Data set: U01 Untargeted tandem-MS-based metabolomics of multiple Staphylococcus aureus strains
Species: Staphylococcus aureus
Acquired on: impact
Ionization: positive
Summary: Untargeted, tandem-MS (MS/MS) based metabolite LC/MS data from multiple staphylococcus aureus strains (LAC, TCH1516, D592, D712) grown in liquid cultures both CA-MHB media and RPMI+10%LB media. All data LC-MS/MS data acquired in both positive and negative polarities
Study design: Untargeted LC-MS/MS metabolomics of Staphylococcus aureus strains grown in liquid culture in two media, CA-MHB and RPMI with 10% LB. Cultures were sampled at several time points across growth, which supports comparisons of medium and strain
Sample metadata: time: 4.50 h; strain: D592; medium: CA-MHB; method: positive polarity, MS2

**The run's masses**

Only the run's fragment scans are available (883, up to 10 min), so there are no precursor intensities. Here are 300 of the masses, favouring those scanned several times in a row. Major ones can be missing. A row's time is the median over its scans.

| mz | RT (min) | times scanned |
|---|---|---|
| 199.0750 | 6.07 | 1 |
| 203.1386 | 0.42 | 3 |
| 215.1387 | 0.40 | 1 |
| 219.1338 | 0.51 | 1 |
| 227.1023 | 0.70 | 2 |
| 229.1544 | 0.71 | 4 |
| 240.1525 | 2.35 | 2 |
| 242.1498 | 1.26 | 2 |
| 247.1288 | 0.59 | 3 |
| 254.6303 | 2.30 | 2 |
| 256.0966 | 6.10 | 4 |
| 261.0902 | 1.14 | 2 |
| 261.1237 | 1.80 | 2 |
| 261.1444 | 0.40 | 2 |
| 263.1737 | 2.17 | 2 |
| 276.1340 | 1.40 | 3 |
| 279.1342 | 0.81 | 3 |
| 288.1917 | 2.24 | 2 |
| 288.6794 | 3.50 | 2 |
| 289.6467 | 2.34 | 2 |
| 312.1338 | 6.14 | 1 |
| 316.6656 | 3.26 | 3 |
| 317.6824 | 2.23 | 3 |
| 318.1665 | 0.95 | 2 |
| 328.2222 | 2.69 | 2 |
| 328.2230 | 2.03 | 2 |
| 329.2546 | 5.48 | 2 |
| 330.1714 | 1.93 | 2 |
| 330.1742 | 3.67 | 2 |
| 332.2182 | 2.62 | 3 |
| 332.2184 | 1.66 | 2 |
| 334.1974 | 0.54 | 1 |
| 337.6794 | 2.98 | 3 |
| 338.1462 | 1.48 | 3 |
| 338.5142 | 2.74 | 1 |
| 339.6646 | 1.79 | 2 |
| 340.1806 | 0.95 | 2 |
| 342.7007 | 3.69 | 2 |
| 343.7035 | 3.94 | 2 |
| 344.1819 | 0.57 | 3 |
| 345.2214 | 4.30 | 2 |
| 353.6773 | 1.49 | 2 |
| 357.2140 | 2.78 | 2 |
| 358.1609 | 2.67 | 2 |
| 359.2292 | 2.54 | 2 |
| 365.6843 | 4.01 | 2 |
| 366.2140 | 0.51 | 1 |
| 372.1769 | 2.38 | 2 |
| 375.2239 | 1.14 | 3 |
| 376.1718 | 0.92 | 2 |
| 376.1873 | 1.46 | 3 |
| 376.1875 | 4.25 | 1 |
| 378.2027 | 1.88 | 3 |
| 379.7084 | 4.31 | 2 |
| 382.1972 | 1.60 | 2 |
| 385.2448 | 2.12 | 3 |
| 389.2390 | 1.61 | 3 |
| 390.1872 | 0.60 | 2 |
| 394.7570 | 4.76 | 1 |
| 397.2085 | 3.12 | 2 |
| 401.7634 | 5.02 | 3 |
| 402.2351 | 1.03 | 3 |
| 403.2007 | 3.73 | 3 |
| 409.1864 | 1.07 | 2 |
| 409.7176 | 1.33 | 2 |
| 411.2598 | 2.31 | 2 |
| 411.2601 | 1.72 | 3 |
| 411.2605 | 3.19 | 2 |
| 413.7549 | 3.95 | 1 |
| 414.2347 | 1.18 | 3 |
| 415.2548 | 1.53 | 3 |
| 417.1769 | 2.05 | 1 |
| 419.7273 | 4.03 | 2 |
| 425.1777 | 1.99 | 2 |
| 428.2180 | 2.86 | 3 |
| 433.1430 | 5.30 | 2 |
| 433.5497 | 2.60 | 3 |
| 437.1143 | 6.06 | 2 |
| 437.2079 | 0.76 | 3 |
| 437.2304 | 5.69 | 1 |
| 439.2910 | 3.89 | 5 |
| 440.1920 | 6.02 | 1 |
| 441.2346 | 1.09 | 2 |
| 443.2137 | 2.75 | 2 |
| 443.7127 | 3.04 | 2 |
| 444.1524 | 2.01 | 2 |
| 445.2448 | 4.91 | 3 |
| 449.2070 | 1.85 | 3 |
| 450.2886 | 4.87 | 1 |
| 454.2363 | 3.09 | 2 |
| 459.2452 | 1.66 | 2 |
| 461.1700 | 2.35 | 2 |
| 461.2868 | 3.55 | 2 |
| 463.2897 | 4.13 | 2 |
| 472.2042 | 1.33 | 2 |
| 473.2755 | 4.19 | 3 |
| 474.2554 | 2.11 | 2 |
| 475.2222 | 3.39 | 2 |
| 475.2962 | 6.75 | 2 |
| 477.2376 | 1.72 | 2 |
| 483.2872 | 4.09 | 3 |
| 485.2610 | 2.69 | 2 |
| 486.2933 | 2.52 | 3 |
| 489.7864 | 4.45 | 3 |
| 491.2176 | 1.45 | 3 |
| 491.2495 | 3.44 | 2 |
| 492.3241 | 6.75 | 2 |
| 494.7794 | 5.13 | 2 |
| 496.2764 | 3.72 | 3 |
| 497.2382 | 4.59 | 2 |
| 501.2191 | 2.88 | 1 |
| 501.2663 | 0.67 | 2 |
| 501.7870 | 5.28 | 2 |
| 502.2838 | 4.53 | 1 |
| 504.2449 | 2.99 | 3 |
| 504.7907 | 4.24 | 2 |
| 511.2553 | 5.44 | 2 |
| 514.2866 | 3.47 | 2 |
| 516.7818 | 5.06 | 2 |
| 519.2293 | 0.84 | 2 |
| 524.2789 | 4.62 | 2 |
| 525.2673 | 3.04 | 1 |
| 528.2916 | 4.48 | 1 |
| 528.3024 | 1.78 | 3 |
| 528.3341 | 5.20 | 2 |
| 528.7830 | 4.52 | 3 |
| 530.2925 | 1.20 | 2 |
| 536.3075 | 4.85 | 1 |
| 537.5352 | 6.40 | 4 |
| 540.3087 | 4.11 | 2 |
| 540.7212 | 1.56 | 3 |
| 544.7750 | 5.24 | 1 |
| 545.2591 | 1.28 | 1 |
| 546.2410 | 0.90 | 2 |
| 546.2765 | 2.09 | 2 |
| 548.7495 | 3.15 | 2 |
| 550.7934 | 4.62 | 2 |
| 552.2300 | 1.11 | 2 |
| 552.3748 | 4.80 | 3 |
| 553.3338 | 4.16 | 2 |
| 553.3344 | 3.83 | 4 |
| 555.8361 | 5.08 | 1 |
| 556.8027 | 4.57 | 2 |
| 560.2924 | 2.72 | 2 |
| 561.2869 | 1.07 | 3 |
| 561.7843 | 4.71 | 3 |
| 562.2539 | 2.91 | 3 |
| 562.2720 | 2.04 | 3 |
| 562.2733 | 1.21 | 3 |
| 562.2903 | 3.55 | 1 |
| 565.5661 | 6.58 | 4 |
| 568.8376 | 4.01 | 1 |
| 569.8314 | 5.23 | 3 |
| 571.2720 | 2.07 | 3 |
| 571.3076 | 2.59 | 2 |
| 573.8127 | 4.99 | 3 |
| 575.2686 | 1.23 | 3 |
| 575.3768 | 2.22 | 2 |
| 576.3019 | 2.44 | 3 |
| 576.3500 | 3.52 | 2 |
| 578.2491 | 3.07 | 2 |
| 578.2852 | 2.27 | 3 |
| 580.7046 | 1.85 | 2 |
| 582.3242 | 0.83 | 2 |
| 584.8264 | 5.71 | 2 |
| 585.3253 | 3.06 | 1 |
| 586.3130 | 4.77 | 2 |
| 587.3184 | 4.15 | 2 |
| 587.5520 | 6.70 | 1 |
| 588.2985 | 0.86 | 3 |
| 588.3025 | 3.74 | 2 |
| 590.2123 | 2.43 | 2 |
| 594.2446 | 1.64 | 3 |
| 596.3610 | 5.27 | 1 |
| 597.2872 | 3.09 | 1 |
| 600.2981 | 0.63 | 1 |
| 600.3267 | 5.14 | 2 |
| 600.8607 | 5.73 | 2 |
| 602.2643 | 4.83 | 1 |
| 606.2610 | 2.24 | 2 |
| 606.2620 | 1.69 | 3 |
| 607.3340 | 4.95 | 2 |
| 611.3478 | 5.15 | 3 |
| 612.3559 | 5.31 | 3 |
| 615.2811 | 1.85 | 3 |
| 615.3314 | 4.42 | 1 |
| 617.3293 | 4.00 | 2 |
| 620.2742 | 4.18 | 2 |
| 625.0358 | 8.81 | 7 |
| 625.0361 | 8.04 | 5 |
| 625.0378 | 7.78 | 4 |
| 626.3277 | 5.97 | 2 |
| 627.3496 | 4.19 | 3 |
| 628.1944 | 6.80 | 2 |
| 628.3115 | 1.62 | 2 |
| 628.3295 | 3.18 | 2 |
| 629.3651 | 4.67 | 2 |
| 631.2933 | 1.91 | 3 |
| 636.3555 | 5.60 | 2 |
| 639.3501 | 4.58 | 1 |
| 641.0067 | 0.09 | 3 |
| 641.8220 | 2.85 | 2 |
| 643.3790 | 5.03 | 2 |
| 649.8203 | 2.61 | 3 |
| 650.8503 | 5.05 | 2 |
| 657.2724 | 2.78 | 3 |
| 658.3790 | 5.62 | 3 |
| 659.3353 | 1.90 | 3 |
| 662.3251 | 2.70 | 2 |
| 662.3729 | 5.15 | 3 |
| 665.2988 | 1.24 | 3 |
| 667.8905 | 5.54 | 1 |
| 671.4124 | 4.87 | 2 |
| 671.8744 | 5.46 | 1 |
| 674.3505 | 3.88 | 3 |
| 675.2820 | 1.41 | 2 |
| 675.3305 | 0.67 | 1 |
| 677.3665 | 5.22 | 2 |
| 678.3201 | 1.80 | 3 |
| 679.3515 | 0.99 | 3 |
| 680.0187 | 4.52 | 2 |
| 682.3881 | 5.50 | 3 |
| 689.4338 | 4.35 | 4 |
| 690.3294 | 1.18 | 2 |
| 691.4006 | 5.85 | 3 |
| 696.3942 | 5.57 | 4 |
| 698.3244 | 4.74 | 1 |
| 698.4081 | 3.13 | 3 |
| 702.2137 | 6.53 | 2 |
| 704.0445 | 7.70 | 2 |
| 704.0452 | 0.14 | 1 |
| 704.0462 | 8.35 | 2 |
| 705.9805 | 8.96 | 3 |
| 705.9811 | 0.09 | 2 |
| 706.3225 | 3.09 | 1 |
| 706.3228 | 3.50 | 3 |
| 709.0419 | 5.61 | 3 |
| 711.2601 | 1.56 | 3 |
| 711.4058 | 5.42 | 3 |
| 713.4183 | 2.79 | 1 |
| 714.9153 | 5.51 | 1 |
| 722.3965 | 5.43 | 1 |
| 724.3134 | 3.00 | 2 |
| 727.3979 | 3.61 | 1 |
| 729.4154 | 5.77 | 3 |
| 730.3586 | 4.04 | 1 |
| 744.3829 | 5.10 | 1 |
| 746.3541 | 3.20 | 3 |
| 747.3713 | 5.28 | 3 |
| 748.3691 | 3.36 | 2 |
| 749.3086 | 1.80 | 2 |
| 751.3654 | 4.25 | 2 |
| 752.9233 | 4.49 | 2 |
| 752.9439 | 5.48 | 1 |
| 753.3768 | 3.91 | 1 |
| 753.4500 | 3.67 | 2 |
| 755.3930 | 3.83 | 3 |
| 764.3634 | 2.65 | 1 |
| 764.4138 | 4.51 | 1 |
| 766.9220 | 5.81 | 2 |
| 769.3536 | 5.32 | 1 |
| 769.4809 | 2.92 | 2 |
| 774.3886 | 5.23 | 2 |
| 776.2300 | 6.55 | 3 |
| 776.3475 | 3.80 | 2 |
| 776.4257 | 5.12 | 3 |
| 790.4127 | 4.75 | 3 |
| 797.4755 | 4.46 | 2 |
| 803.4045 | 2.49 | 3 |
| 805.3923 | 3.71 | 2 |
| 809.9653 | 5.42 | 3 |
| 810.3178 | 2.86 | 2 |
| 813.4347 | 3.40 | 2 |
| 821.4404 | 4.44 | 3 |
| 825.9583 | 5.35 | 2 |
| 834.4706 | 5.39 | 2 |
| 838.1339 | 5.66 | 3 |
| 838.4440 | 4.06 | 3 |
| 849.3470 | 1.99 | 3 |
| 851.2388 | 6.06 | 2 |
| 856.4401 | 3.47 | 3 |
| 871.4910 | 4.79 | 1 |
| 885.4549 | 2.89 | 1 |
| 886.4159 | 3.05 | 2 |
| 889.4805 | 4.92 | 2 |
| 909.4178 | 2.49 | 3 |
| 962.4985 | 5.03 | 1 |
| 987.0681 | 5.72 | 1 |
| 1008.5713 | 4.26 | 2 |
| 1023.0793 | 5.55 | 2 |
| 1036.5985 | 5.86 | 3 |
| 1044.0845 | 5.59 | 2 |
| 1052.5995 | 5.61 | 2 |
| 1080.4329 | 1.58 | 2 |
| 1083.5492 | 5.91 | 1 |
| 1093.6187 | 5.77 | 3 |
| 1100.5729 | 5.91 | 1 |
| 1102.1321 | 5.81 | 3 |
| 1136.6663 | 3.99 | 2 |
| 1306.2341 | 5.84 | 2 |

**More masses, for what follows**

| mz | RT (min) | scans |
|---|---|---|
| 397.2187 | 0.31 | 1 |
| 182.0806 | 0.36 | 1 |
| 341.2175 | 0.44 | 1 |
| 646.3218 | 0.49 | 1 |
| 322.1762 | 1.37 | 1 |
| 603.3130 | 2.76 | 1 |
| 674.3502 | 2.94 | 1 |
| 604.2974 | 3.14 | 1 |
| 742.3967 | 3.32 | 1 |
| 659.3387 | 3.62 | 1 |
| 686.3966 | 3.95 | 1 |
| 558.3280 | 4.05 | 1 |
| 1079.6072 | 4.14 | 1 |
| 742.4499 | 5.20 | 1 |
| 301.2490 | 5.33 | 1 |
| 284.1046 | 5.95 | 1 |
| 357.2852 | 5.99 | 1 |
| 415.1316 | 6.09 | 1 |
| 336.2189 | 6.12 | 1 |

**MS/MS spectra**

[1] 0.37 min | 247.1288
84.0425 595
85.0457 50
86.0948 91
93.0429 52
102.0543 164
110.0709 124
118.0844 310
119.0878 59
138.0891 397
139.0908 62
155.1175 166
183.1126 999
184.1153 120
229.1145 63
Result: Tentatively H-glu-val-oh, CC(C)C(NC(=O)C(N)CCC(=O)O)C(=O)O or a related isomer (C10H18N2O5, [M+H]+). Class: Carboxylic acids and derivatives.
Peak assignments: 86.0948 C5H12N+; 93.0429 C5H5N2+; 102.0543 C4H8NO2+; 118.0844 C5H12NO2+; 155.1175 C8H15N2O+; 183.1126 C9H15N2O2+

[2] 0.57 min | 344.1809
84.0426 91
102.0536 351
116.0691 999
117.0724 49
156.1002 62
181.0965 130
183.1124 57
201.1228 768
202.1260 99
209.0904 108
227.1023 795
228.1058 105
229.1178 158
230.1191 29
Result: Tentatively Glu-Val-Pro, CC(C)C(NC(=O)C(N)CCC(=O)O)C(=O)N1CCCC1C(=O)O or a related isomer (C15H25N3O6, [M+H]+). Class: Carboxylic acids and derivatives.
Peak assignments: 84.0426 C4H6NO+; 102.0536 C4H8NO2+; 116.0691 C5H10NO2+; 156.1002 C8H14NO2+; 181.0965 C9H13N2O2+; 183.1124 C9H15N2O2+; 201.1228 C9H17N2O3+; 209.0904 C10H13N2O3+; 227.1023 C10H15N2O4+; 229.1178 C10H17N2O4+

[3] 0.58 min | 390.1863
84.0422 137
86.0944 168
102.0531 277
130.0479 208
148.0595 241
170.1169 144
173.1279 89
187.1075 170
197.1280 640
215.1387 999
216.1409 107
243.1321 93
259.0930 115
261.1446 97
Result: Tentatively Leu-Glu-Glu, CC(C)CC(N)C(=O)NC(CCC(=O)O)C(=O)NC(CCC(=O)O)C(=O)O or a related isomer (C16H27N3O8, [M+H]+). Class: Polypeptides.
Peak assignments: 102.0531 C4H8NO2+; 130.0479 C5H8NO3+; 148.0595 C5H10NO4+; 170.1169 C9H16NO2+; 173.1279 C8H17N2O2+; 187.1075 C8H15N2O3+; 197.1280 C10H17N2O2+; 215.1387 C10H19N2O3+; 243.1321 C11H19N2O4+; 261.1446 C11H21N2O5+
Structure candidates for C16H27N3O8 [M+H]+, most likely first: 0.40 Leu-Glu-Glu, CC(C)CC(N)C(=O)NC(CCC(=O)O)C(=O)NC(CCC(=O)O)C(=O)O; 0.06 Ile-Glu-Glu, CCC(C)C(N)C(=O)NC(CCC(=O)O)C(=O)NC(CCC(=O)O)C(=O)O; 0.54 none of these

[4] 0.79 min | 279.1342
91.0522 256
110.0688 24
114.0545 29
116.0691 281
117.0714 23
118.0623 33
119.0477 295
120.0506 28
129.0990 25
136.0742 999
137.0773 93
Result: C14H18N2O4, [M+H]+: tyrosyl-proline or an isomer (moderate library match). NC(Cc1ccc(O)cc1)C(=O)N1CCCC1C(=O)O. Belongs to Organic acids and derivatives / Carboxylic acids and derivatives.
Peak assignments: 114.0545 C5H8NO2+; 116.0691 C5H10NO2+; 119.0477 C8H7O+; 136.0742 C8H10NO+

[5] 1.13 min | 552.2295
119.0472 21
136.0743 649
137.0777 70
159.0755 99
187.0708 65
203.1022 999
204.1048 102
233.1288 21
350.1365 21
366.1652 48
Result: Tentatively CC(NC(=O)C(N)CC(=O)O)C(=O)NC(Cc1ccc(O)cc1)C(=O)N1CCCC1C(=O)NC(CO)C(=O)O or a related isomer (C24H33N5O10, [M+H]+). Class: Polypeptides.
Peak assignments: 136.0743 C8H10NO+; 159.0755 C6H11N2O3+; 187.0708 C7H11N2O4+; 203.1022 C8H15N2O4+

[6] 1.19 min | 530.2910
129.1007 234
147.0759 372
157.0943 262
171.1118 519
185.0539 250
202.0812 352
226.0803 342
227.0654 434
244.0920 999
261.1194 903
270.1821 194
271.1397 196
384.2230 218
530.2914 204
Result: Tentatively CCC(C)C(N)C(=O)NCC(=O)NC(C(=O)NC(CC(N)=O)C(=O)NC(CCC(N)=O)C(=O)O)C(C)C or a related isomer (C22H39N7O8, [M+H]+). Class: Polypeptides.
Peak assignments: 129.1007 C6H13N2O+; 147.0759 C5H11N2O3+; 171.1118 C8H15N2O2+; 185.0539 C7H9N2O4+; 226.0803 C9H12N3O4+; 384.2230 C17H30N5O5+; 530.2914 precursor
Structure candidates for C22H39N7O8 [M+H]+, most likely first: 0.14 CCC(C)C(N)C(=O)NCC(=O)NC(C(=O)NC(CC(N)=O)C(=O)NC(CCC(N)=O)C(=O)O)C(C)C; 0.03 CC(C)CC(N)C(=O)NCC(=O)NC(C(=O)NC(CC(N)=O)C(=O)NC(CCC(N)=O)C(=O)O)C(C)C (in silico); 0.83 none of these

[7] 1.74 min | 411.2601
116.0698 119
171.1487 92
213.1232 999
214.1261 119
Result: Likely CC(C)C(N)C(=O)NC(C(=O)N1CCCC1C(=O)N1CCCC1C(=O)O)C(C)C or a close isomer (C20H34N4O5, [M+H]+). Class: Polypeptides.
Peak assignments: 116.0698 C5H10NO2+; 171.1487 C9H19N2O+; 213.1232 C10H17N2O3+

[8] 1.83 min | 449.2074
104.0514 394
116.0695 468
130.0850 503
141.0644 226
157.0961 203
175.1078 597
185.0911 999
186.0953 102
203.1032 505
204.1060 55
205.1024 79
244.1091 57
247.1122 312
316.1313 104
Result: Tentatively CSCCC(NC(=O)C(NC(=O)C(N)C(C)O)C(C)O)C(=O)N1CCCC1C(=O)O or a related isomer (C18H32N4O7S, [M+H]+).
Peak assignments: 104.0514 C4H10NS+; 116.0695 C5H10NO2+; 130.0850 C6H12NO2+; 141.0644 C6H9N2O2+; 157.0961 C7H13N2O2+; 175.1078 C7H15N2O3+; 185.0911 C8H13N2O3+; 203.1032 C8H15N2O4+; 205.1024 C13H17S+; 247.1122 C15H19OS+; 316.1313 C13H22N3O4S+

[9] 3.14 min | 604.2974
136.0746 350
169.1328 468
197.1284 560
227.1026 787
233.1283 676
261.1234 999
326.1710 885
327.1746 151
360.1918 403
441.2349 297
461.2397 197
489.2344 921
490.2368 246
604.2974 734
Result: Likely beta-casochemotide-1, CC(C)C(NC(=O)C1CCCN1C(=O)C(N)Cc1ccc(O)cc1)C(=O)NC(CCC(=O)O)C(=O)N1CCCC1C(=O)O or a close isomer (C29H41N5O9, [M+H]+). Class: Polypeptides.
Peak assignments: 136.0746 C8H10NO+; 169.1328 C9H17N2O+; 197.1284 C10H17N2O2+; 227.1026 C10H15N2O4+; 233.1283 C13H17N2O2+; 261.1234 C14H17N2O3+; 604.2974 precursor

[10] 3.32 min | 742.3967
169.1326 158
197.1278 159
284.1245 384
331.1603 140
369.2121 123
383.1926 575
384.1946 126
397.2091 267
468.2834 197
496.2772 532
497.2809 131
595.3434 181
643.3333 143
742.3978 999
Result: Tentatively CCC(C)C(NC(=O)C(CCC(=O)O)NC(=O)CNC(=O)C1CCCN1C(=O)C(N)C(C)C)C(=O)NC(C(=O)NC(CCC(=O)O)C(=O)O)C(C)C or a related isomer (C33H55N7O12, [M+H]+).
Peak assignments: 169.1326 C9H17N2O+; 197.1278 C10H17N2O2+; 496.2772 C23H38N5O7+; 742.3978 precursor

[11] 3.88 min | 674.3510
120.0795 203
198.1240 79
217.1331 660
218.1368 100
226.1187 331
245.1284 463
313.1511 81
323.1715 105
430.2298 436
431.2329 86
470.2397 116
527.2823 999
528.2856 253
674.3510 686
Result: Likely CC(C)C(NC(=O)C(CO)NC(=O)C(CCC(N)=O)NC(=O)C1CCCN1C(=O)C1CCCN1C(=O)C(N)Cc1ccccc1)C(=O)O or a close isomer (C32H47N7O9, [M+H]+). Class: Polypeptides.
Peak assignments: 120.0795 C8H10N+; 217.1331 C13H17N2O+; 245.1284 C14H17N2O2+; 674.3510 precursor

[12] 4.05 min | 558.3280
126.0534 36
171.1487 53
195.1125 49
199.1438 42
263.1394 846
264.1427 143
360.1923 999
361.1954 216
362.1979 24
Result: Likely CC(C)C(N)C(=O)NC(C(=O)N1CCCC1C(=O)N1CCCC1C(=O)NC(Cc1ccccc1)C(=O)O)C(C)C or a close isomer (C29H43N5O6, [M+H]+).
Peak assignments: 171.1487 C9H19N2O+; 195.1125 C10H15N2O2+; 199.1438 C10H19N2O2+; 360.1923 C19H26N3O4+

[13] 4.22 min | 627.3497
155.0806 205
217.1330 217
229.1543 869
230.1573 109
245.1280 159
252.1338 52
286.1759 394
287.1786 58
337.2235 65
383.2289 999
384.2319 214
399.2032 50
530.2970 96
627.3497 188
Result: Likely Isoleucine, L-prolyl-phenylalanyl-prolylglycyl-prolyl-, CCC(C)C(NC(=O)C1CCCN1C(=O)CNC(=O)C1CCCN1C(=O)C(Cc1ccccc1)NC(=O)C1CCCN1)C(=O)O or a close isomer (C32H46N6O7, [M+H]+). Class: Polypeptides.
Peak assignments: 155.0806 C7H11N2O2+; 217.1330 C13H17N2O+; 229.1543 C11H21N2O3+; 245.1280 C14H17N2O2+; 252.1338 C12H18N3O3+; 286.1759 C13H24N3O4+; 399.2032 C21H27N4O4+; 530.2970 C27H40N5O6+; 627.3497 precursor

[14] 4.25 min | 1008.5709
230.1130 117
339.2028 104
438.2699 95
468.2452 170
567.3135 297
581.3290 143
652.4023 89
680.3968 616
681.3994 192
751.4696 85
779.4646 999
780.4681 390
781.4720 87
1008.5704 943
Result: Tentatively CCC(C)C(NC(=O)C(CCC(=O)O)NC(=O)C(CC(C)C)NC(=O)C(CCC(N)=O)NC(=O)C1CCCN1C(=O)C(N)C(C)C)C(=O)NC(C(=O)N1CCCC1C(=O)NC(CC(N)=O)C(=O)O)C(C)C or a related isomer (C46H77N11O14, [M+H]+).

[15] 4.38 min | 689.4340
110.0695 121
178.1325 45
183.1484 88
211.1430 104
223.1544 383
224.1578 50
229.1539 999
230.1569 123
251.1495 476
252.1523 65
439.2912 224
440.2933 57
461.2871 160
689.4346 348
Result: Tentatively CC(C)CC(NC(=O)C1CCCN1C(=O)C(CC(C)C)NC(=O)C1CCCN1C(=O)C(CC(C)C)NC(=O)C(N)Cc1cnc[nH]1)C(=O)O or a related isomer (C34H56N8O7, [M+H]+).
Peak assignments: 110.0695 C5H8N3+; 178.1325 C10H16N3+; 183.1484 C10H19N2O+; 211.1430 C11H19N2O2+; 229.1539 C11H21N2O3+; 689.4346 precursor
Structure candidates for C34H56N8O7 [M+H]+, most likely first: 0.31 CC(C)CC(NC(=O)C1CCCN1C(=O)C(CC(C)C)NC(=O)C1CCCN1C(=O)C(CC(C)C)NC(=O)C(N)Cc1cnc[nH]1)C(=O)O; 0.04 CC(C)CC(N)C(=O)NC(Cc1cnc[nH]1)C(=O)NC(CC(C)C)C(=O)N1CCCC1C(=O)NC(CC(C)C)C(=O)N1CCCC1C(=O)O; 0.65 none of these

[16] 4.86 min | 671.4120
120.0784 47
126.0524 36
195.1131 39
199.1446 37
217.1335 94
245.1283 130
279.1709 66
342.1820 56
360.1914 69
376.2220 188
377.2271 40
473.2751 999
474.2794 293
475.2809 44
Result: Tentatively CC(C)CC(NC(=O)C(Cc1ccccc1)NC(=O)C1CCCN1C(=O)C1CCCN1C(=O)C(NC(=O)C(N)C(C)C)C(C)C)C(=O)O or a related isomer (C35H54N6O7, [M+H]+).
Peak assignments: 217.1335 C13H17N2O+; 245.1283 C14H17N2O2+; 473.2751 C25H37N4O5+

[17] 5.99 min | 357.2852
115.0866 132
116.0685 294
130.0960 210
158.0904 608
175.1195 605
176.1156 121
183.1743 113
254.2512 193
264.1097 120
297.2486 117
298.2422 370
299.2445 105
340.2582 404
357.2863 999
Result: Likely Arg-C12:0, CCCCCCCCCCCC(=O)NC(CCCNC(=N)N)C(=O)O or a close isomer (C18H36N4O3, [M+H]+). Class: Carboxylic acids and derivatives.
Peak assignments: 115.0866 C5H11N2O+; 130.0960 C5H12N3O+; 158.0904 C6H12N3O2+; 183.1743 C12H23O+; 340.2582 C18H34N3O3+; 357.2863 precursor
Structure candidates for C18H36N4O3 [M+H]+, most likely first: 0.43 Arg-C12:0, CCCCCCCCCCCC(=O)NC(CCCNC(=N)N)C(=O)O; 0.57 none of these

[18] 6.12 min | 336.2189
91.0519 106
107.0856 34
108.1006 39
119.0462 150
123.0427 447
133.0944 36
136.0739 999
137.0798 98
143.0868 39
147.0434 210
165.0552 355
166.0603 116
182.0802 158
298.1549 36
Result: C19H29NO4, seen as [M+H]+. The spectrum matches C10:0 N-Acyl Tyrosine, CCCCCCCCCC(=O)NC(Cc1ccc(O)cc1)C(=O)O (MSI level 2).
Peak assignments: 123.0427 C7H7O2+; 136.0739 C8H10NO+ tyrosine immonium; 147.0434 C9H7O2+; 165.0552 C9H9O3+ (*C(Cc1ccc(O)cc1)C(=O)O); 182.0802 C9H12NO3+ (*NC(Cc1ccc(O)cc1)C(=O)O)

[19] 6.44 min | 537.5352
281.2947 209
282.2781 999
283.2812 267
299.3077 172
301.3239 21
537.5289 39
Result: Tentatively N-[2-(hexadecanoylamino)ethyl]hexadecanamide, CCCCCCCCCCCCCCCC(=O)NCCNC(=O)CCCCCCCCCCCCCCC or a related isomer (C34H68N2O2, [M+H]+). Class: Fatty Acyls.
Peak assignments: 281.2947 C18H37N2+; 282.2781 C18H36NO+; 537.5289 precursor

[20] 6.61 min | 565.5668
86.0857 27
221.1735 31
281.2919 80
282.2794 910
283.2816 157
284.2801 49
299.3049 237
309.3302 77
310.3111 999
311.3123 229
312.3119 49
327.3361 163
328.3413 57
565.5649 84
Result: Likely N-[2-(hexadecanoylamino)ethyl]octadecanamide, CCCCCCCCCCCCCCCCCC(=O)NCCNC(=O)CCCCCCCCCCCCCCC or a close isomer (C36H72N2O2, [M+H]+).
Peak assignments: 281.2919 C18H37N2+; 282.2794 C18H36NO+; 299.3049 C18H39N2O+; 310.3111 C20H40NO+; 327.3361 C20H43N2O+; 565.5649 precursor

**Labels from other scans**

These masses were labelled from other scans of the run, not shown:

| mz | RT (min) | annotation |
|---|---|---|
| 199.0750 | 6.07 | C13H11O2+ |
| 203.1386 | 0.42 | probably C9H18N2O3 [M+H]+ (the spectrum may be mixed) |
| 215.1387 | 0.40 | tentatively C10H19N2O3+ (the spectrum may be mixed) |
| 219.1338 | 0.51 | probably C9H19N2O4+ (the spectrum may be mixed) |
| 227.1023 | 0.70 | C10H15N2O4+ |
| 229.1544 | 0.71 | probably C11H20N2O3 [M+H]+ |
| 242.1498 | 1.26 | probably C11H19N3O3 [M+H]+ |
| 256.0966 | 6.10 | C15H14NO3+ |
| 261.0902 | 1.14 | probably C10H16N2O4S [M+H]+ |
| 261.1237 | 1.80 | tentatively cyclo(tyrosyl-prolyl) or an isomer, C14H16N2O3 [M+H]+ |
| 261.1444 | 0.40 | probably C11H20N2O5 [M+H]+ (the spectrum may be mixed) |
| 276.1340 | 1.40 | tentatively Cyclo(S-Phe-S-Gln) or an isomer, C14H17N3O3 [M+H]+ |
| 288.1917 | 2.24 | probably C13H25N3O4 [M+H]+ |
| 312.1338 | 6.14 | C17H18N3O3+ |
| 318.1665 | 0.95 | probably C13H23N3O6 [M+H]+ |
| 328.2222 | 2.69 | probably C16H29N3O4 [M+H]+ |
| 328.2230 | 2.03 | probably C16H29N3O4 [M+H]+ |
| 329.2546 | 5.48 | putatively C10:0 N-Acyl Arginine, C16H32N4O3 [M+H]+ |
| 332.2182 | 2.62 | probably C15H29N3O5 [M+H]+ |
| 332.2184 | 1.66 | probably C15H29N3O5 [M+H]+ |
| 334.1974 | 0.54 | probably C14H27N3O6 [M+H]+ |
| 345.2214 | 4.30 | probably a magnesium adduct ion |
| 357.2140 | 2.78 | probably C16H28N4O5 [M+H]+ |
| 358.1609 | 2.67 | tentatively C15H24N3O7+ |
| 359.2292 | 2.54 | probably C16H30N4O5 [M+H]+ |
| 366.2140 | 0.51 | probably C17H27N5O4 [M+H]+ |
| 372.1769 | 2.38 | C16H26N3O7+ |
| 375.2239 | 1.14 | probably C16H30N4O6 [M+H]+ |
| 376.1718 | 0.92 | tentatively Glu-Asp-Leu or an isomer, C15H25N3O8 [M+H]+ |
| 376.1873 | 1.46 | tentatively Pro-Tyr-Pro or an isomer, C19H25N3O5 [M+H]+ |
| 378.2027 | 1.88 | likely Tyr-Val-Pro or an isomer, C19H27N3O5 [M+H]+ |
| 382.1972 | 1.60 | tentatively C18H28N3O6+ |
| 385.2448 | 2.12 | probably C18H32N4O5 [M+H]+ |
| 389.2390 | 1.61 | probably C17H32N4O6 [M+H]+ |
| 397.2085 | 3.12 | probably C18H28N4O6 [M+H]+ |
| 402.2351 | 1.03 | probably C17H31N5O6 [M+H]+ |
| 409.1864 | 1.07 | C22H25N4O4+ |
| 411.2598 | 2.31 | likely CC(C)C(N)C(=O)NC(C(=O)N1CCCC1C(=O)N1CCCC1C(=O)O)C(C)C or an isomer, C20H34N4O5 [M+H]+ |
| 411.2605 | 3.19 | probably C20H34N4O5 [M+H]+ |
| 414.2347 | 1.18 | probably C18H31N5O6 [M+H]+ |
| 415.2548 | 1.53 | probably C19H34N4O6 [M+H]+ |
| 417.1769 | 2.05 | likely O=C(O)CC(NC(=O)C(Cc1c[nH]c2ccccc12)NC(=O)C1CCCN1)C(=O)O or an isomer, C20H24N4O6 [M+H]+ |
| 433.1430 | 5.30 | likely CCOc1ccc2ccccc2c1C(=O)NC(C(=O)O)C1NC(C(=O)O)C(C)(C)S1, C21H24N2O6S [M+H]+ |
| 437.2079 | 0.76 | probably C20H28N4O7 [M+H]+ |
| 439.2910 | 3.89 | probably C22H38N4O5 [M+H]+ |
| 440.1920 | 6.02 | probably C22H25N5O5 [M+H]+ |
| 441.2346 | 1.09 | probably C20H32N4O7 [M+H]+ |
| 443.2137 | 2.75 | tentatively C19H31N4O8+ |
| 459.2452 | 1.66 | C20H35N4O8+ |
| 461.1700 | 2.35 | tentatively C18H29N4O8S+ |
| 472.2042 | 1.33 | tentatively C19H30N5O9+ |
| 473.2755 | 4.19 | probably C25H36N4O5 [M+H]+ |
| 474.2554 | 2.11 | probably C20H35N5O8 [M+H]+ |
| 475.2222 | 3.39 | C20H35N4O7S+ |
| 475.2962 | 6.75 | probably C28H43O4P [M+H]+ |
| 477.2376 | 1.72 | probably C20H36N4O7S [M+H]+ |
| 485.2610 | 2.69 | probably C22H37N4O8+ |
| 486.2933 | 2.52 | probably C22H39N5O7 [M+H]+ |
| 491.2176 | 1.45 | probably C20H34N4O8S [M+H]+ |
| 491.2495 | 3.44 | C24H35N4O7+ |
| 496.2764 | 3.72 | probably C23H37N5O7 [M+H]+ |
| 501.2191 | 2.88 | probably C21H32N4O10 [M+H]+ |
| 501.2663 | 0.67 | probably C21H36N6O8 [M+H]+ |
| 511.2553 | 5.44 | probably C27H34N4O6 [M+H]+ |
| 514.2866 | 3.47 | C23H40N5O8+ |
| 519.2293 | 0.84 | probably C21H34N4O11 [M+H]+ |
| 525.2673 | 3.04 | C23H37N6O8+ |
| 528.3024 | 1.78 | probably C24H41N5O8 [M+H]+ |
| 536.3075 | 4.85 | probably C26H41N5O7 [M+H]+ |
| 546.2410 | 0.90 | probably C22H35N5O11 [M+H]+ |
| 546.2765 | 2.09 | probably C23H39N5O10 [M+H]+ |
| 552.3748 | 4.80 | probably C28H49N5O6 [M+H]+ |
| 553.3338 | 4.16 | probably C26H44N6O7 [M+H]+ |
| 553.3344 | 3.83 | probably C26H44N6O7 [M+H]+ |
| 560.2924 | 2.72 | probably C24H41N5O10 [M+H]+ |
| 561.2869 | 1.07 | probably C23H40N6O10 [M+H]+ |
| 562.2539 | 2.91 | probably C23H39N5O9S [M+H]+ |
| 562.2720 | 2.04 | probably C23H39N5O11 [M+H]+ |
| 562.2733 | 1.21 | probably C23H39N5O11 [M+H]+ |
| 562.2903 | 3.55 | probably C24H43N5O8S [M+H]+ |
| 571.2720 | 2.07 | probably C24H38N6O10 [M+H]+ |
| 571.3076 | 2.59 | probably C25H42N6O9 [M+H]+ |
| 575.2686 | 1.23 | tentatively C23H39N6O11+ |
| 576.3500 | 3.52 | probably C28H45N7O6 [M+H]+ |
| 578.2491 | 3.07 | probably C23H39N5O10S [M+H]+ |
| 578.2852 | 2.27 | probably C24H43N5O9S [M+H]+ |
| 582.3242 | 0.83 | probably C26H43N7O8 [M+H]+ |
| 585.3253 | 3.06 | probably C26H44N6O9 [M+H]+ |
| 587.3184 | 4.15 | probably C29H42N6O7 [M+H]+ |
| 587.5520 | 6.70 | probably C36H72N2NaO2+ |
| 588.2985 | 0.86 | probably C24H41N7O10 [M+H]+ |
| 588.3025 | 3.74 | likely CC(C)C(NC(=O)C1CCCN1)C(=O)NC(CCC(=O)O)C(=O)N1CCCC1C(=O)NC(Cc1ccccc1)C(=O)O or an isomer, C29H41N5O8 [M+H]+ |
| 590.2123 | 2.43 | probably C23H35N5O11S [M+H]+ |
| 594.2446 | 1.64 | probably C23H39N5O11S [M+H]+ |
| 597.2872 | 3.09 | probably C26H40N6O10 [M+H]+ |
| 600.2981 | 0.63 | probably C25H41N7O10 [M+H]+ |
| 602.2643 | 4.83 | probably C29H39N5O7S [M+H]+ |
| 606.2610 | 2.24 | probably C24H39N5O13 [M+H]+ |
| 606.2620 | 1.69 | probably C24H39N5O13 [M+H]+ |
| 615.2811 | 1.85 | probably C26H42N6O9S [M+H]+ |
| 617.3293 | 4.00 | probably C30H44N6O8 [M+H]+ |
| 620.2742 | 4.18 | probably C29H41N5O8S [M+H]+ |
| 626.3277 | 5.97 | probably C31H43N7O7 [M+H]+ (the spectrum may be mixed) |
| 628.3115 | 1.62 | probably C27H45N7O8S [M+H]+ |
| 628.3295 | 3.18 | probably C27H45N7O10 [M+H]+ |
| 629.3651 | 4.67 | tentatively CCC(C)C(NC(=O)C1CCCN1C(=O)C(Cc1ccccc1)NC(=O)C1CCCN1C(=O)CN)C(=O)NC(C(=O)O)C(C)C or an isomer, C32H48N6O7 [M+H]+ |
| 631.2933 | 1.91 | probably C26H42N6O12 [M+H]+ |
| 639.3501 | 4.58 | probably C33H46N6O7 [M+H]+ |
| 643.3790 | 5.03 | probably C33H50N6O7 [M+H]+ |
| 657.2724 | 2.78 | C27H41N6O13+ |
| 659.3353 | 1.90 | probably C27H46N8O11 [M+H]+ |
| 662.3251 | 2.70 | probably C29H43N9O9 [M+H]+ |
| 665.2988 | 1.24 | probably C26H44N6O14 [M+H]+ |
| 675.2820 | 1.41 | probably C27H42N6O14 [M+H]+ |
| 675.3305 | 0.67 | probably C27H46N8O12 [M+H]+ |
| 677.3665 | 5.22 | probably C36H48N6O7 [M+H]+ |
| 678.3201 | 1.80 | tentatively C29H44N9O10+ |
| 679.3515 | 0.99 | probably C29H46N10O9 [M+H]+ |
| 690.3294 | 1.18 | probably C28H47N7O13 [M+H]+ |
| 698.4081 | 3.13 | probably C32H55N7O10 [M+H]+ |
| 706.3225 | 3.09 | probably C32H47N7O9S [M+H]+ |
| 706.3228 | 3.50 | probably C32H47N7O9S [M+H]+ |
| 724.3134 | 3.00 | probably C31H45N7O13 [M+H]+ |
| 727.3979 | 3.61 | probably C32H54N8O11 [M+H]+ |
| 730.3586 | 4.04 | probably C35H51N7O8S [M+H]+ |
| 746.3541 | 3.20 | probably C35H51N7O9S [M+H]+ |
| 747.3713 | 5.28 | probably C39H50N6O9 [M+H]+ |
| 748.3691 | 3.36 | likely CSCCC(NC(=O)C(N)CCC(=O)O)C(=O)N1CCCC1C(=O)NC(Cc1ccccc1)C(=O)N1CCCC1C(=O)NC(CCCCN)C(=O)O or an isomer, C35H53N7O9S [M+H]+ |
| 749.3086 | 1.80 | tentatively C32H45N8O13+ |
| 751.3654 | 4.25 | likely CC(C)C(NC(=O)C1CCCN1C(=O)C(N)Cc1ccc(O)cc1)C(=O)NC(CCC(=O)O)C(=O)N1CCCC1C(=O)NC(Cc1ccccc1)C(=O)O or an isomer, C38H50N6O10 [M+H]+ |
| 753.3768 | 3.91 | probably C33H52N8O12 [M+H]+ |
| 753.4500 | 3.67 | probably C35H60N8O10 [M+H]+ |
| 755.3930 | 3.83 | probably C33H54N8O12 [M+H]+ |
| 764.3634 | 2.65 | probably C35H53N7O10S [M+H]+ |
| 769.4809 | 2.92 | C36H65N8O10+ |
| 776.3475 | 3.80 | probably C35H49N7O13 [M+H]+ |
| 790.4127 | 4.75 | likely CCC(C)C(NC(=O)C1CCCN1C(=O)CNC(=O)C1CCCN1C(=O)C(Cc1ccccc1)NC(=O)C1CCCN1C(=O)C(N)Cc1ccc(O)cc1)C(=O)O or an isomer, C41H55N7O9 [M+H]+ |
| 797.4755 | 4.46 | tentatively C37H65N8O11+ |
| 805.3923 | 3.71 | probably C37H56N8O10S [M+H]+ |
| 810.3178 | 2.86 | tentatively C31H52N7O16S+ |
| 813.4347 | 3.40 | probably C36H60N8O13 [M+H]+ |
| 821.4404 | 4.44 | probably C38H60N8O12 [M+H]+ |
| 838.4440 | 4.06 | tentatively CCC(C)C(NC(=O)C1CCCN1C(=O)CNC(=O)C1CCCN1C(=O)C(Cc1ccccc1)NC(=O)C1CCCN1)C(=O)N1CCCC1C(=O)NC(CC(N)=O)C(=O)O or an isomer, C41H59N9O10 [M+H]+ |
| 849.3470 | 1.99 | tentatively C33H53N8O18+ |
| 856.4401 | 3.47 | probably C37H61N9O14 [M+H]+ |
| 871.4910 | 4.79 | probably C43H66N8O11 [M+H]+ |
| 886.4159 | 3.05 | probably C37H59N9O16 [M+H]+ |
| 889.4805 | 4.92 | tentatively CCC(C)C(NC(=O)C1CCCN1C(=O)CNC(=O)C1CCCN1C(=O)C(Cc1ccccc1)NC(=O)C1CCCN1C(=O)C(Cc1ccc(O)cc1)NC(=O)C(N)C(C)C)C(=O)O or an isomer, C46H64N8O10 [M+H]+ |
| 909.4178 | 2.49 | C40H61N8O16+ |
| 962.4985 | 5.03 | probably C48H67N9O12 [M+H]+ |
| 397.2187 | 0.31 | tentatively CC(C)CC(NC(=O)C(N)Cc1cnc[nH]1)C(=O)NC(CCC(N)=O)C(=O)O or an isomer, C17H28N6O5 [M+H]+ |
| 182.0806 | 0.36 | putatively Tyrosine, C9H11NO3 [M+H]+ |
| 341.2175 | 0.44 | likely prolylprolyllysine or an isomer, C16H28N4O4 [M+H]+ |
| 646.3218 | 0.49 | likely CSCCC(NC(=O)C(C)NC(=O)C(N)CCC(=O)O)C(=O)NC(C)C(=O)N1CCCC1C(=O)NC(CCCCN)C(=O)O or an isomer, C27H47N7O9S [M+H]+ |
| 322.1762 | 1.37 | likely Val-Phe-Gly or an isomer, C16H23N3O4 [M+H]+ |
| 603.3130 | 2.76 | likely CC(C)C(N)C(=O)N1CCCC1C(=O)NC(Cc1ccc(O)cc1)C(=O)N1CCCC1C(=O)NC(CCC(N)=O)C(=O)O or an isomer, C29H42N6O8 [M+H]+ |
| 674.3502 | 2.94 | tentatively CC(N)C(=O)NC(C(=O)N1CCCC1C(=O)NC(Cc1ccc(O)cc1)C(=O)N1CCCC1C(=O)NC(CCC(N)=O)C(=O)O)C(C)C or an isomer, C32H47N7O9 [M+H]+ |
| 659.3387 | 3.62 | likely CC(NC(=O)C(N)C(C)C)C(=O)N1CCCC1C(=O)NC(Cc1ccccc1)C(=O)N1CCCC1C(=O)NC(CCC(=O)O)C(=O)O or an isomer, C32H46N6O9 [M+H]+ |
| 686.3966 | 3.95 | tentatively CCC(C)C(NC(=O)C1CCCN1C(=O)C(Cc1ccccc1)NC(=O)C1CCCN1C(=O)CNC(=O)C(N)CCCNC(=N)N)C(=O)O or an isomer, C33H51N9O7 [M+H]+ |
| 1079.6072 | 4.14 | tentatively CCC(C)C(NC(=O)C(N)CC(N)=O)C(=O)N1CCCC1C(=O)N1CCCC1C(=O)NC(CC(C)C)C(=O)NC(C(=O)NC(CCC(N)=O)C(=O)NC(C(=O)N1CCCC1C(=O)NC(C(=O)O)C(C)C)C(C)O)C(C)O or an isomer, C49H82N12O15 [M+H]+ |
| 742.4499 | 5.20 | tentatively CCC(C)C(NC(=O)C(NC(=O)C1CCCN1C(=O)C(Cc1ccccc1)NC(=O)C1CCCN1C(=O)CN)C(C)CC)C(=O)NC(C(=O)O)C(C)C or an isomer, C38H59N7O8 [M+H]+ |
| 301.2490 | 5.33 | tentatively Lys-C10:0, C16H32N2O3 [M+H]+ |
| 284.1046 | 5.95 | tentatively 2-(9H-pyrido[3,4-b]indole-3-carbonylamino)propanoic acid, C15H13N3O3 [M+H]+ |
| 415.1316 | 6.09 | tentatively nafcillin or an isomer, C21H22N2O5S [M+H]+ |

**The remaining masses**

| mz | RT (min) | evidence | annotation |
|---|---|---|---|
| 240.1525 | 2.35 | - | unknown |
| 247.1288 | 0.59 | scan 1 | tentatively H-glu-val-oh or an isomer, C10H18N2O5 [M+H]+ |
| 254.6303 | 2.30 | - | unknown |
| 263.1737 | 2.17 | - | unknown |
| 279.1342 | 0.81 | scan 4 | tentatively tyrosyl-proline or an isomer, C14H18N2O4 [M+H]+ |
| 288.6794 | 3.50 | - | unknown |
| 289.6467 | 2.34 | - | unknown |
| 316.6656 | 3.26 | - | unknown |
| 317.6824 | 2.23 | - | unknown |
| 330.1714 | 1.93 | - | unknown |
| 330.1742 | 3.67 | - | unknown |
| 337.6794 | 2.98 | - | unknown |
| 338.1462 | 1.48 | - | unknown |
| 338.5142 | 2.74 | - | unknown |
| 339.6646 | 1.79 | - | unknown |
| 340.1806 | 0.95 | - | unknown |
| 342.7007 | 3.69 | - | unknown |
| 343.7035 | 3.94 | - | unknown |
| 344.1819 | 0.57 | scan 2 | tentatively Glu-Val-Pro or an isomer, C15H25N3O6 [M+H]+ |
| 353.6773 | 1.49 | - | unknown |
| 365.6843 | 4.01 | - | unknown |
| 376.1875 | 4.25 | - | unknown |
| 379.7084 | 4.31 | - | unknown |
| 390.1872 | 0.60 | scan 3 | tentatively Leu-Glu-Glu or an isomer, C16H27N3O8 [M+H]+ |
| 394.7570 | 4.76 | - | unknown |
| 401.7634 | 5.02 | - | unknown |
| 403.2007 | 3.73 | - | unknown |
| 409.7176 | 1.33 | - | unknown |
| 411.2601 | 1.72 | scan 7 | likely CC(C)C(N)C(=O)NC(C(=O)N1CCCC1C(=O)N1CCCC1C(=O)O)C(C)C or an isomer, C20H34N4O5 [M+H]+ |
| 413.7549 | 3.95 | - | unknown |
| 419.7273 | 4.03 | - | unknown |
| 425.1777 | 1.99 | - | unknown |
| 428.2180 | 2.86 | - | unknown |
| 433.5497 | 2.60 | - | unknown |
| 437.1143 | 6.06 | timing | probably [M+Na]+ of the molecule that gives 415.1316 (tentatively nafcillin or an isomer) |
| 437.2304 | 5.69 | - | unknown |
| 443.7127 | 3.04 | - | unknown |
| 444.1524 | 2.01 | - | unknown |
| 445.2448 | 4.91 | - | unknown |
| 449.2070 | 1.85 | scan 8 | tentatively CSCCC(NC(=O)C(NC(=O)C(N)C(C)O)C(C)O)C(=O)N1CCCC1C(=O)O or an isomer, C18H32N4O7S [M+H]+ |
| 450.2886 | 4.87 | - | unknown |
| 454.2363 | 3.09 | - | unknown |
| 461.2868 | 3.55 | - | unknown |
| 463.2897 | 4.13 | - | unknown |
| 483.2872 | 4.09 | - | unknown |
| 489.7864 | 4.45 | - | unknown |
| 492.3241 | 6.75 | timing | probably [M+NH4]+ of the molecule that gives 475.2962 (C28H43O4P) |
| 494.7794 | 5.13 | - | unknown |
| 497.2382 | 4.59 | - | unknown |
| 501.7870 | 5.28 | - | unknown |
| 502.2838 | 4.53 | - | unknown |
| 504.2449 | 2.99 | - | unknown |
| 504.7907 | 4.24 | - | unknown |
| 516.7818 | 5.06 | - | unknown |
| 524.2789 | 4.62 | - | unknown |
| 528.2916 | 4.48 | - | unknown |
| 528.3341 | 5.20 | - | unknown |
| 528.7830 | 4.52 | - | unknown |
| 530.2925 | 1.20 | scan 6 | tentatively CCC(C)C(N)C(=O)NCC(=O)NC(C(=O)NC(CC(N)=O)C(=O)NC(CCC(N)=O)C(=O)O)C(C)C or an isomer, C22H39N7O8 [M+H]+ |
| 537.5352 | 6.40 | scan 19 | tentatively N-[2-(hexadecanoylamino)ethyl]hexadecanamide or an isomer, C34H68N2O2 [M+H]+, usually a lab contaminant |
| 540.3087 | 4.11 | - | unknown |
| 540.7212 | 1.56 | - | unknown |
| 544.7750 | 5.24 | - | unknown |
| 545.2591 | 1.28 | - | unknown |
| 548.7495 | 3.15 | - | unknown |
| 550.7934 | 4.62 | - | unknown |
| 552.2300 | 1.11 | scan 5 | tentatively CC(NC(=O)C(N)CC(=O)O)C(=O)NC(Cc1ccc(O)cc1)C(=O)N1CCCC1C(=O)NC(CO)C(=O)O or an isomer, C24H33N5O10 [M+H]+ |
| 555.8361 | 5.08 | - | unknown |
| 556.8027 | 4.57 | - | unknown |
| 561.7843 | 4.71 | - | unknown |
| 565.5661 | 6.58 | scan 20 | likely N-[2-(hexadecanoylamino)ethyl]octadecanamide or an isomer, C36H72N2O2 [M+H]+, usually a lab contaminant |
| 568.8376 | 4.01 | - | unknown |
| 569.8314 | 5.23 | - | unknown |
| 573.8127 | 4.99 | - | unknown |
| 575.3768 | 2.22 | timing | probably [2M+H]+ of the molecule that gives 288.1917 (C13H25N3O4) |
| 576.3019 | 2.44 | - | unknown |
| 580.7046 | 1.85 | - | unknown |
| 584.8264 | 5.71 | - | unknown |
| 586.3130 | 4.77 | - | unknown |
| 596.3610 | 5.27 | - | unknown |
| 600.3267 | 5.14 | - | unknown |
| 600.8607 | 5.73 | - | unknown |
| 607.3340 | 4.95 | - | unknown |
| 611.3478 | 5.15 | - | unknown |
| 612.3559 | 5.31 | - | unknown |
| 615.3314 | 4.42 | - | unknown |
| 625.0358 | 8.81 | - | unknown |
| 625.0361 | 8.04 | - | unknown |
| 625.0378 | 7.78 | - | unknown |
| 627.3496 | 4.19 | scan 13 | likely Isoleucine, L-prolyl-phenylalanyl-prolylglycyl-prolyl- or an isomer, C32H46N6O7 [M+H]+ |
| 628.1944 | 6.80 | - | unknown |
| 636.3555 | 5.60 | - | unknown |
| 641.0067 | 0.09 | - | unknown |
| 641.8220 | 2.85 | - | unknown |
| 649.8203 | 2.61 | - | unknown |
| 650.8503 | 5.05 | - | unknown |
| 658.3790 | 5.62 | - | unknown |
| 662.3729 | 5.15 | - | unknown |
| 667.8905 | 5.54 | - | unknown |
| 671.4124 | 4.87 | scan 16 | tentatively CC(C)CC(NC(=O)C(Cc1ccccc1)NC(=O)C1CCCN1C(=O)C1CCCN1C(=O)C(NC(=O)C(N)C(C)C)C(C)C)C(=O)O or an isomer, C35H54N6O7 [M+H]+ |
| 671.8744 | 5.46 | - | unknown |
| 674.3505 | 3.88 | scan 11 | likely CC(C)C(NC(=O)C(CO)NC(=O)C(CCC(N)=O)NC(=O)C1CCCN1C(=O)C1CCCN1C(=O)C(N)Cc1ccccc1)C(=O)O or an isomer, C32H47N7O9 [M+H]+ |
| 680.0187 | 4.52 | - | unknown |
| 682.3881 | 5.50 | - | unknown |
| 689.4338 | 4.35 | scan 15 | tentatively CC(C)CC(NC(=O)C1CCCN1C(=O)C(CC(C)C)NC(=O)C1CCCN1C(=O)C(CC(C)C)NC(=O)C(N)Cc1cnc[nH]1)C(=O)O or an isomer, C34H56N8O7 [M+H]+ |
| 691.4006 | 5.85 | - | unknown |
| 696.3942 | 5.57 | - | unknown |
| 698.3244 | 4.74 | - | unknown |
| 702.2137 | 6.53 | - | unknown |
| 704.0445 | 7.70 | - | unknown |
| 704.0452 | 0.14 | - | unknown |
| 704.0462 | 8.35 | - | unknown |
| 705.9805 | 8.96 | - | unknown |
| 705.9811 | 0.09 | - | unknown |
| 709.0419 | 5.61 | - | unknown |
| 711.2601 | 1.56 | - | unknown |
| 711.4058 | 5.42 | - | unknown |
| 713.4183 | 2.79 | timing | probably [2M+H]+ of the molecule that gives 357.2140 (C16H28N4O5) |
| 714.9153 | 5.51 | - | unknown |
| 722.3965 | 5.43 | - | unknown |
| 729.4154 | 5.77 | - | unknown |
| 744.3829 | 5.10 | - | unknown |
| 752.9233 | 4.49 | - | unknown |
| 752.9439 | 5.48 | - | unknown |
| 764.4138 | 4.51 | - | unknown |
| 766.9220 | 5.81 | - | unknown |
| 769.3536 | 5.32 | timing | probably [M+Na]+ of the molecule that gives 747.3713 (C39H50N6O9) |
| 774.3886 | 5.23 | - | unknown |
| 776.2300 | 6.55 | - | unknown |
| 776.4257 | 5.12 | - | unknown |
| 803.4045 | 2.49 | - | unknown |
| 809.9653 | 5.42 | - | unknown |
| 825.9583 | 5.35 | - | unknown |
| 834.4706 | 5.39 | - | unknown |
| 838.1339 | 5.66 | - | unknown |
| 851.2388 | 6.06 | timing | probably [2M+Na]+ of the molecule that gives 415.1316 (tentatively nafcillin or an isomer) |
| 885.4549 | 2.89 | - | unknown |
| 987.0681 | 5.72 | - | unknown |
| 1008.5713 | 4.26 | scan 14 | tentatively CCC(C)C(NC(=O)C(CCC(=O)O)NC(=O)C(CC(C)C)NC(=O)C(CCC(N)=O)NC(=O)C1CCCN1C(=O)C(N)C(C)C)C(=O)NC(C(=O)N1CCCC1C(=O)NC(CC(N)=O)C(=O)O)C(C)C or an isomer, C46H77N11O14 [M+H]+ |
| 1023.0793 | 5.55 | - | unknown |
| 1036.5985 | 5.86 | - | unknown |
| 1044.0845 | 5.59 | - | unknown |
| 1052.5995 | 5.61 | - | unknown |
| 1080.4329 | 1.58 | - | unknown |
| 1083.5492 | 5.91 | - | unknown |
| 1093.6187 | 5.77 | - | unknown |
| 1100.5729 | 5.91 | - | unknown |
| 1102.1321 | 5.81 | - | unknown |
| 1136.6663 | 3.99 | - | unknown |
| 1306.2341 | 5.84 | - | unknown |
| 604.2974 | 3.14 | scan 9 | likely beta-casochemotide-1 or an isomer, C29H41N5O9 [M+H]+ |
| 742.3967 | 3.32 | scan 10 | tentatively CCC(C)C(NC(=O)C(CCC(=O)O)NC(=O)CNC(=O)C1CCCN1C(=O)C(N)C(C)C)C(=O)NC(C(=O)NC(CCC(=O)O)C(=O)O)C(C)C or an isomer, C33H55N7O12 [M+H]+ |
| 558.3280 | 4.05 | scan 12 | likely CC(C)C(N)C(=O)NC(C(=O)N1CCCC1C(=O)N1CCCC1C(=O)NC(Cc1ccccc1)C(=O)O)C(C)C or an isomer, C29H43N5O6 [M+H]+ |
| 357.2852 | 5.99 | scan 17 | likely Arg-C12:0 or an isomer, C18H36N4O3 [M+H]+ |
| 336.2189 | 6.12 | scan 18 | putatively C10:0 N-Acyl Tyrosine, C19H29NO4 [M+H]+ |

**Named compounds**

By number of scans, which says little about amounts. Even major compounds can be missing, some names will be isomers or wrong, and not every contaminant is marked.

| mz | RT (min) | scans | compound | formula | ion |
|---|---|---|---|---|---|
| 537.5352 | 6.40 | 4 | tentatively N-[2-(hexadecanoylamino)ethyl]hexadecanamide or an isomer, usually a lab contaminant | C34H68N2O2 | [M+H]+ |
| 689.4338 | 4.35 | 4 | tentatively CC(C)CC(NC(=O)C1CCCN1C(=O)C(CC(C)C)NC(=O)C1CCCN1C(=O)C(CC(C)C)NC(=O)C(N)Cc1cnc[nH]1)C(=O)O or an isomer | C34H56N8O7 | [M+H]+ |
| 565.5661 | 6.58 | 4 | likely N-[2-(hexadecanoylamino)ethyl]octadecanamide or an isomer, usually a lab contaminant | C36H72N2O2 | [M+H]+ |
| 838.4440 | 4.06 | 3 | tentatively CCC(C)C(NC(=O)C1CCCN1C(=O)CNC(=O)C1CCCN1C(=O)C(Cc1ccccc1)NC(=O)C1CCCN1)C(=O)N1CCCC1C(=O)NC(CC(N)=O)C(=O)O or an isomer | C41H59N9O10 | [M+H]+ |
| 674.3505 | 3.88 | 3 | likely CC(C)C(NC(=O)C(CO)NC(=O)C(CCC(N)=O)NC(=O)C1CCCN1C(=O)C1CCCN1C(=O)C(N)Cc1ccccc1)C(=O)O or an isomer | C32H47N7O9 | [M+H]+ |
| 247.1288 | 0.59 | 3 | tentatively H-glu-val-oh or an isomer | C10H18N2O5 | [M+H]+ |
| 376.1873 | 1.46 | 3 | tentatively Pro-Tyr-Pro or an isomer | C19H25N3O5 | [M+H]+ |
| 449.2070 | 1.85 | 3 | tentatively CSCCC(NC(=O)C(NC(=O)C(N)C(C)O)C(C)O)C(=O)N1CCCC1C(=O)O or an isomer | C18H32N4O7S | [M+H]+ |
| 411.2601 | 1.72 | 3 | likely CC(C)C(N)C(=O)NC(C(=O)N1CCCC1C(=O)N1CCCC1C(=O)O)C(C)C or an isomer | C20H34N4O5 | [M+H]+ |
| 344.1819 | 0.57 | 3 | tentatively Glu-Val-Pro or an isomer | C15H25N3O6 | [M+H]+ |
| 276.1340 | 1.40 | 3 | tentatively Cyclo(S-Phe-S-Gln) or an isomer | C14H17N3O3 | [M+H]+ |
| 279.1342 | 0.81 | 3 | tentatively tyrosyl-proline or an isomer | C14H18N2O4 | [M+H]+ |
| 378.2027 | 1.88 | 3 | likely Tyr-Val-Pro or an isomer | C19H27N3O5 | [M+H]+ |
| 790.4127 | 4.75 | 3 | likely CCC(C)C(NC(=O)C1CCCN1C(=O)CNC(=O)C1CCCN1C(=O)C(Cc1ccccc1)NC(=O)C1CCCN1C(=O)C(N)Cc1ccc(O)cc1)C(=O)O or an isomer | C41H55N7O9 | [M+H]+ |
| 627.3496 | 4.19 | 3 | likely Isoleucine, L-prolyl-phenylalanyl-prolylglycyl-prolyl- or an isomer | C32H46N6O7 | [M+H]+ |
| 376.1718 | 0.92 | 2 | tentatively Glu-Asp-Leu or an isomer | C15H25N3O8 | [M+H]+ |
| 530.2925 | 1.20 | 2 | tentatively CCC(C)C(N)C(=O)NCC(=O)NC(C(=O)NC(CC(N)=O)C(=O)NC(CCC(N)=O)C(=O)O)C(C)C or an isomer | C22H39N7O8 | [M+H]+ |
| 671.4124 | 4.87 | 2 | tentatively CC(C)CC(NC(=O)C(Cc1ccccc1)NC(=O)C1CCCN1C(=O)C1CCCN1C(=O)C(NC(=O)C(N)C(C)C)C(C)C)C(=O)O or an isomer | C35H54N6O7 | [M+H]+ |
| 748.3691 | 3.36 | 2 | likely CSCCC(NC(=O)C(N)CCC(=O)O)C(=O)N1CCCC1C(=O)NC(Cc1ccccc1)C(=O)N1CCCC1C(=O)NC(CCCCN)C(=O)O or an isomer | C35H53N7O9S | [M+H]+ |
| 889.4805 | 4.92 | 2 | tentatively CCC(C)C(NC(=O)C1CCCN1C(=O)CNC(=O)C1CCCN1C(=O)C(Cc1ccccc1)NC(=O)C1CCCN1C(=O)C(Cc1ccc(O)cc1)NC(=O)C(N)C(C)C)C(=O)O or an isomer | C46H64N8O10 | [M+H]+ |
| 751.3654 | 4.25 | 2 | likely CC(C)C(NC(=O)C1CCCN1C(=O)C(N)Cc1ccc(O)cc1)C(=O)NC(CCC(=O)O)C(=O)N1CCCC1C(=O)NC(Cc1ccccc1)C(=O)O or an isomer | C38H50N6O10 | [M+H]+ |
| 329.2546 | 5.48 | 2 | putatively C10:0 N-Acyl Arginine | C16H32N4O3 | [M+H]+ |
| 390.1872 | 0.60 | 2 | tentatively Leu-Glu-Glu or an isomer | C16H27N3O8 | [M+H]+ |
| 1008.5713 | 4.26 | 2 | tentatively CCC(C)C(NC(=O)C(CCC(=O)O)NC(=O)C(CC(C)C)NC(=O)C(CCC(N)=O)NC(=O)C1CCCN1C(=O)C(N)C(C)C)C(=O)NC(C(=O)N1CCCC1C(=O)NC(CC(N)=O)C(=O)O)C(C)C or an isomer | C46H77N11O14 | [M+H]+ |
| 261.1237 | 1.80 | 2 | tentatively cyclo(tyrosyl-prolyl) or an isomer | C14H16N2O3 | [M+H]+ |
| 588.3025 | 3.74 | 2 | likely CC(C)C(NC(=O)C1CCCN1)C(=O)NC(CCC(=O)O)C(=O)N1CCCC1C(=O)NC(Cc1ccccc1)C(=O)O or an isomer | C29H41N5O8 | [M+H]+ |
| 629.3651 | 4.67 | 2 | tentatively CCC(C)C(NC(=O)C1CCCN1C(=O)C(Cc1ccccc1)NC(=O)C1CCCN1C(=O)CN)C(=O)NC(C(=O)O)C(C)C or an isomer | C32H48N6O7 | [M+H]+ |
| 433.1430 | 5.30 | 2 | likely CCOc1ccc2ccccc2c1C(=O)NC(C(=O)O)C1NC(C(=O)O)C(C)(C)S1 | C21H24N2O6S | [M+H]+ |
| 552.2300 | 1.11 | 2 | tentatively CC(NC(=O)C(N)CC(=O)O)C(=O)NC(Cc1ccc(O)cc1)C(=O)N1CCCC1C(=O)NC(CO)C(=O)O or an isomer | C24H33N5O10 | [M+H]+ |
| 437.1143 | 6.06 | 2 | tentatively nafcillin or an isomer | C21H22N2O5S | probably [M+Na]+ |
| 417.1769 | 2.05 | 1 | likely O=C(O)CC(NC(=O)C(Cc1c[nH]c2ccccc12)NC(=O)C1CCCN1)C(=O)O or an isomer | C20H24N4O6 | [M+H]+ |
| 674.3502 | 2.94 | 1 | tentatively CC(N)C(=O)NC(C(=O)N1CCCC1C(=O)NC(Cc1ccc(O)cc1)C(=O)N1CCCC1C(=O)NC(CCC(N)=O)C(=O)O)C(C)C or an isomer | C32H47N7O9 | [M+H]+ |
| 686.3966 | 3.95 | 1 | tentatively CCC(C)C(NC(=O)C1CCCN1C(=O)C(Cc1ccccc1)NC(=O)C1CCCN1C(=O)CNC(=O)C(N)CCCNC(=N)N)C(=O)O or an isomer | C33H51N9O7 | [M+H]+ |
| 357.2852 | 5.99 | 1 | likely Arg-C12:0 or an isomer | C18H36N4O3 | [M+H]+ |
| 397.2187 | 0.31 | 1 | tentatively CC(C)CC(NC(=O)C(N)Cc1cnc[nH]1)C(=O)NC(CCC(N)=O)C(=O)O or an isomer | C17H28N6O5 | [M+H]+ |
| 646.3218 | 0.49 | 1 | likely CSCCC(NC(=O)C(C)NC(=O)C(N)CCC(=O)O)C(=O)NC(C)C(=O)N1CCCC1C(=O)NC(CCCCN)C(=O)O or an isomer | C27H47N7O9S | [M+H]+ |
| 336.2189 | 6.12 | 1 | putatively C10:0 N-Acyl Tyrosine | C19H29NO4 | [M+H]+ |
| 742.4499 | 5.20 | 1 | tentatively CCC(C)C(NC(=O)C(NC(=O)C1CCCN1C(=O)C(Cc1ccccc1)NC(=O)C1CCCN1C(=O)CN)C(C)CC)C(=O)NC(C(=O)O)C(C)C or an isomer | C38H59N7O8 | [M+H]+ |
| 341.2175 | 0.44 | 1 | likely prolylprolyllysine or an isomer | C16H28N4O4 | [M+H]+ |
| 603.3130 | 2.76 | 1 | likely CC(C)C(N)C(=O)N1CCCC1C(=O)NC(Cc1ccc(O)cc1)C(=O)N1CCCC1C(=O)NC(CCC(N)=O)C(=O)O or an isomer | C29H42N6O8 | [M+H]+ |
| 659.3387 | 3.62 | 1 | likely CC(NC(=O)C(N)C(C)C)C(=O)N1CCCC1C(=O)NC(Cc1ccccc1)C(=O)N1CCCC1C(=O)NC(CCC(=O)O)C(=O)O or an isomer | C32H46N6O9 | [M+H]+ |
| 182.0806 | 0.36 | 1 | putatively Tyrosine | C9H11NO3 | [M+H]+ |
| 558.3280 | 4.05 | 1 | likely CC(C)C(N)C(=O)NC(C(=O)N1CCCC1C(=O)N1CCCC1C(=O)NC(Cc1ccccc1)C(=O)O)C(C)C or an isomer | C29H43N5O6 | [M+H]+ |
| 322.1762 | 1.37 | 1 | likely Val-Phe-Gly or an isomer | C16H23N3O4 | [M+H]+ |
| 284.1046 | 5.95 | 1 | tentatively 2-(9H-pyrido[3,4-b]indole-3-carbonylamino)propanoic acid | C15H13N3O3 | [M+H]+ |
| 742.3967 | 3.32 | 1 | tentatively CCC(C)C(NC(=O)C(CCC(=O)O)NC(=O)CNC(=O)C1CCCN1C(=O)C(N)C(C)C)C(=O)NC(C(=O)NC(CCC(=O)O)C(=O)O)C(C)C or an isomer | C33H55N7O12 | [M+H]+ |
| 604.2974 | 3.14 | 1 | likely beta-casochemotide-1 or an isomer | C29H41N5O9 | [M+H]+ |
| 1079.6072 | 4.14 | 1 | tentatively CCC(C)C(NC(=O)C(N)CC(N)=O)C(=O)N1CCCC1C(=O)N1CCCC1C(=O)NC(CC(C)C)C(=O)NC(C(=O)NC(CCC(N)=O)C(=O)NC(C(=O)N1CCCC1C(=O)NC(C(=O)O)C(C)C)C(C)O)C(C)O or an isomer | C49H82N12O15 | [M+H]+ |
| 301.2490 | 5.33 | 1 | tentatively Lys-C10:0 | C16H32N2O3 | [M+H]+ |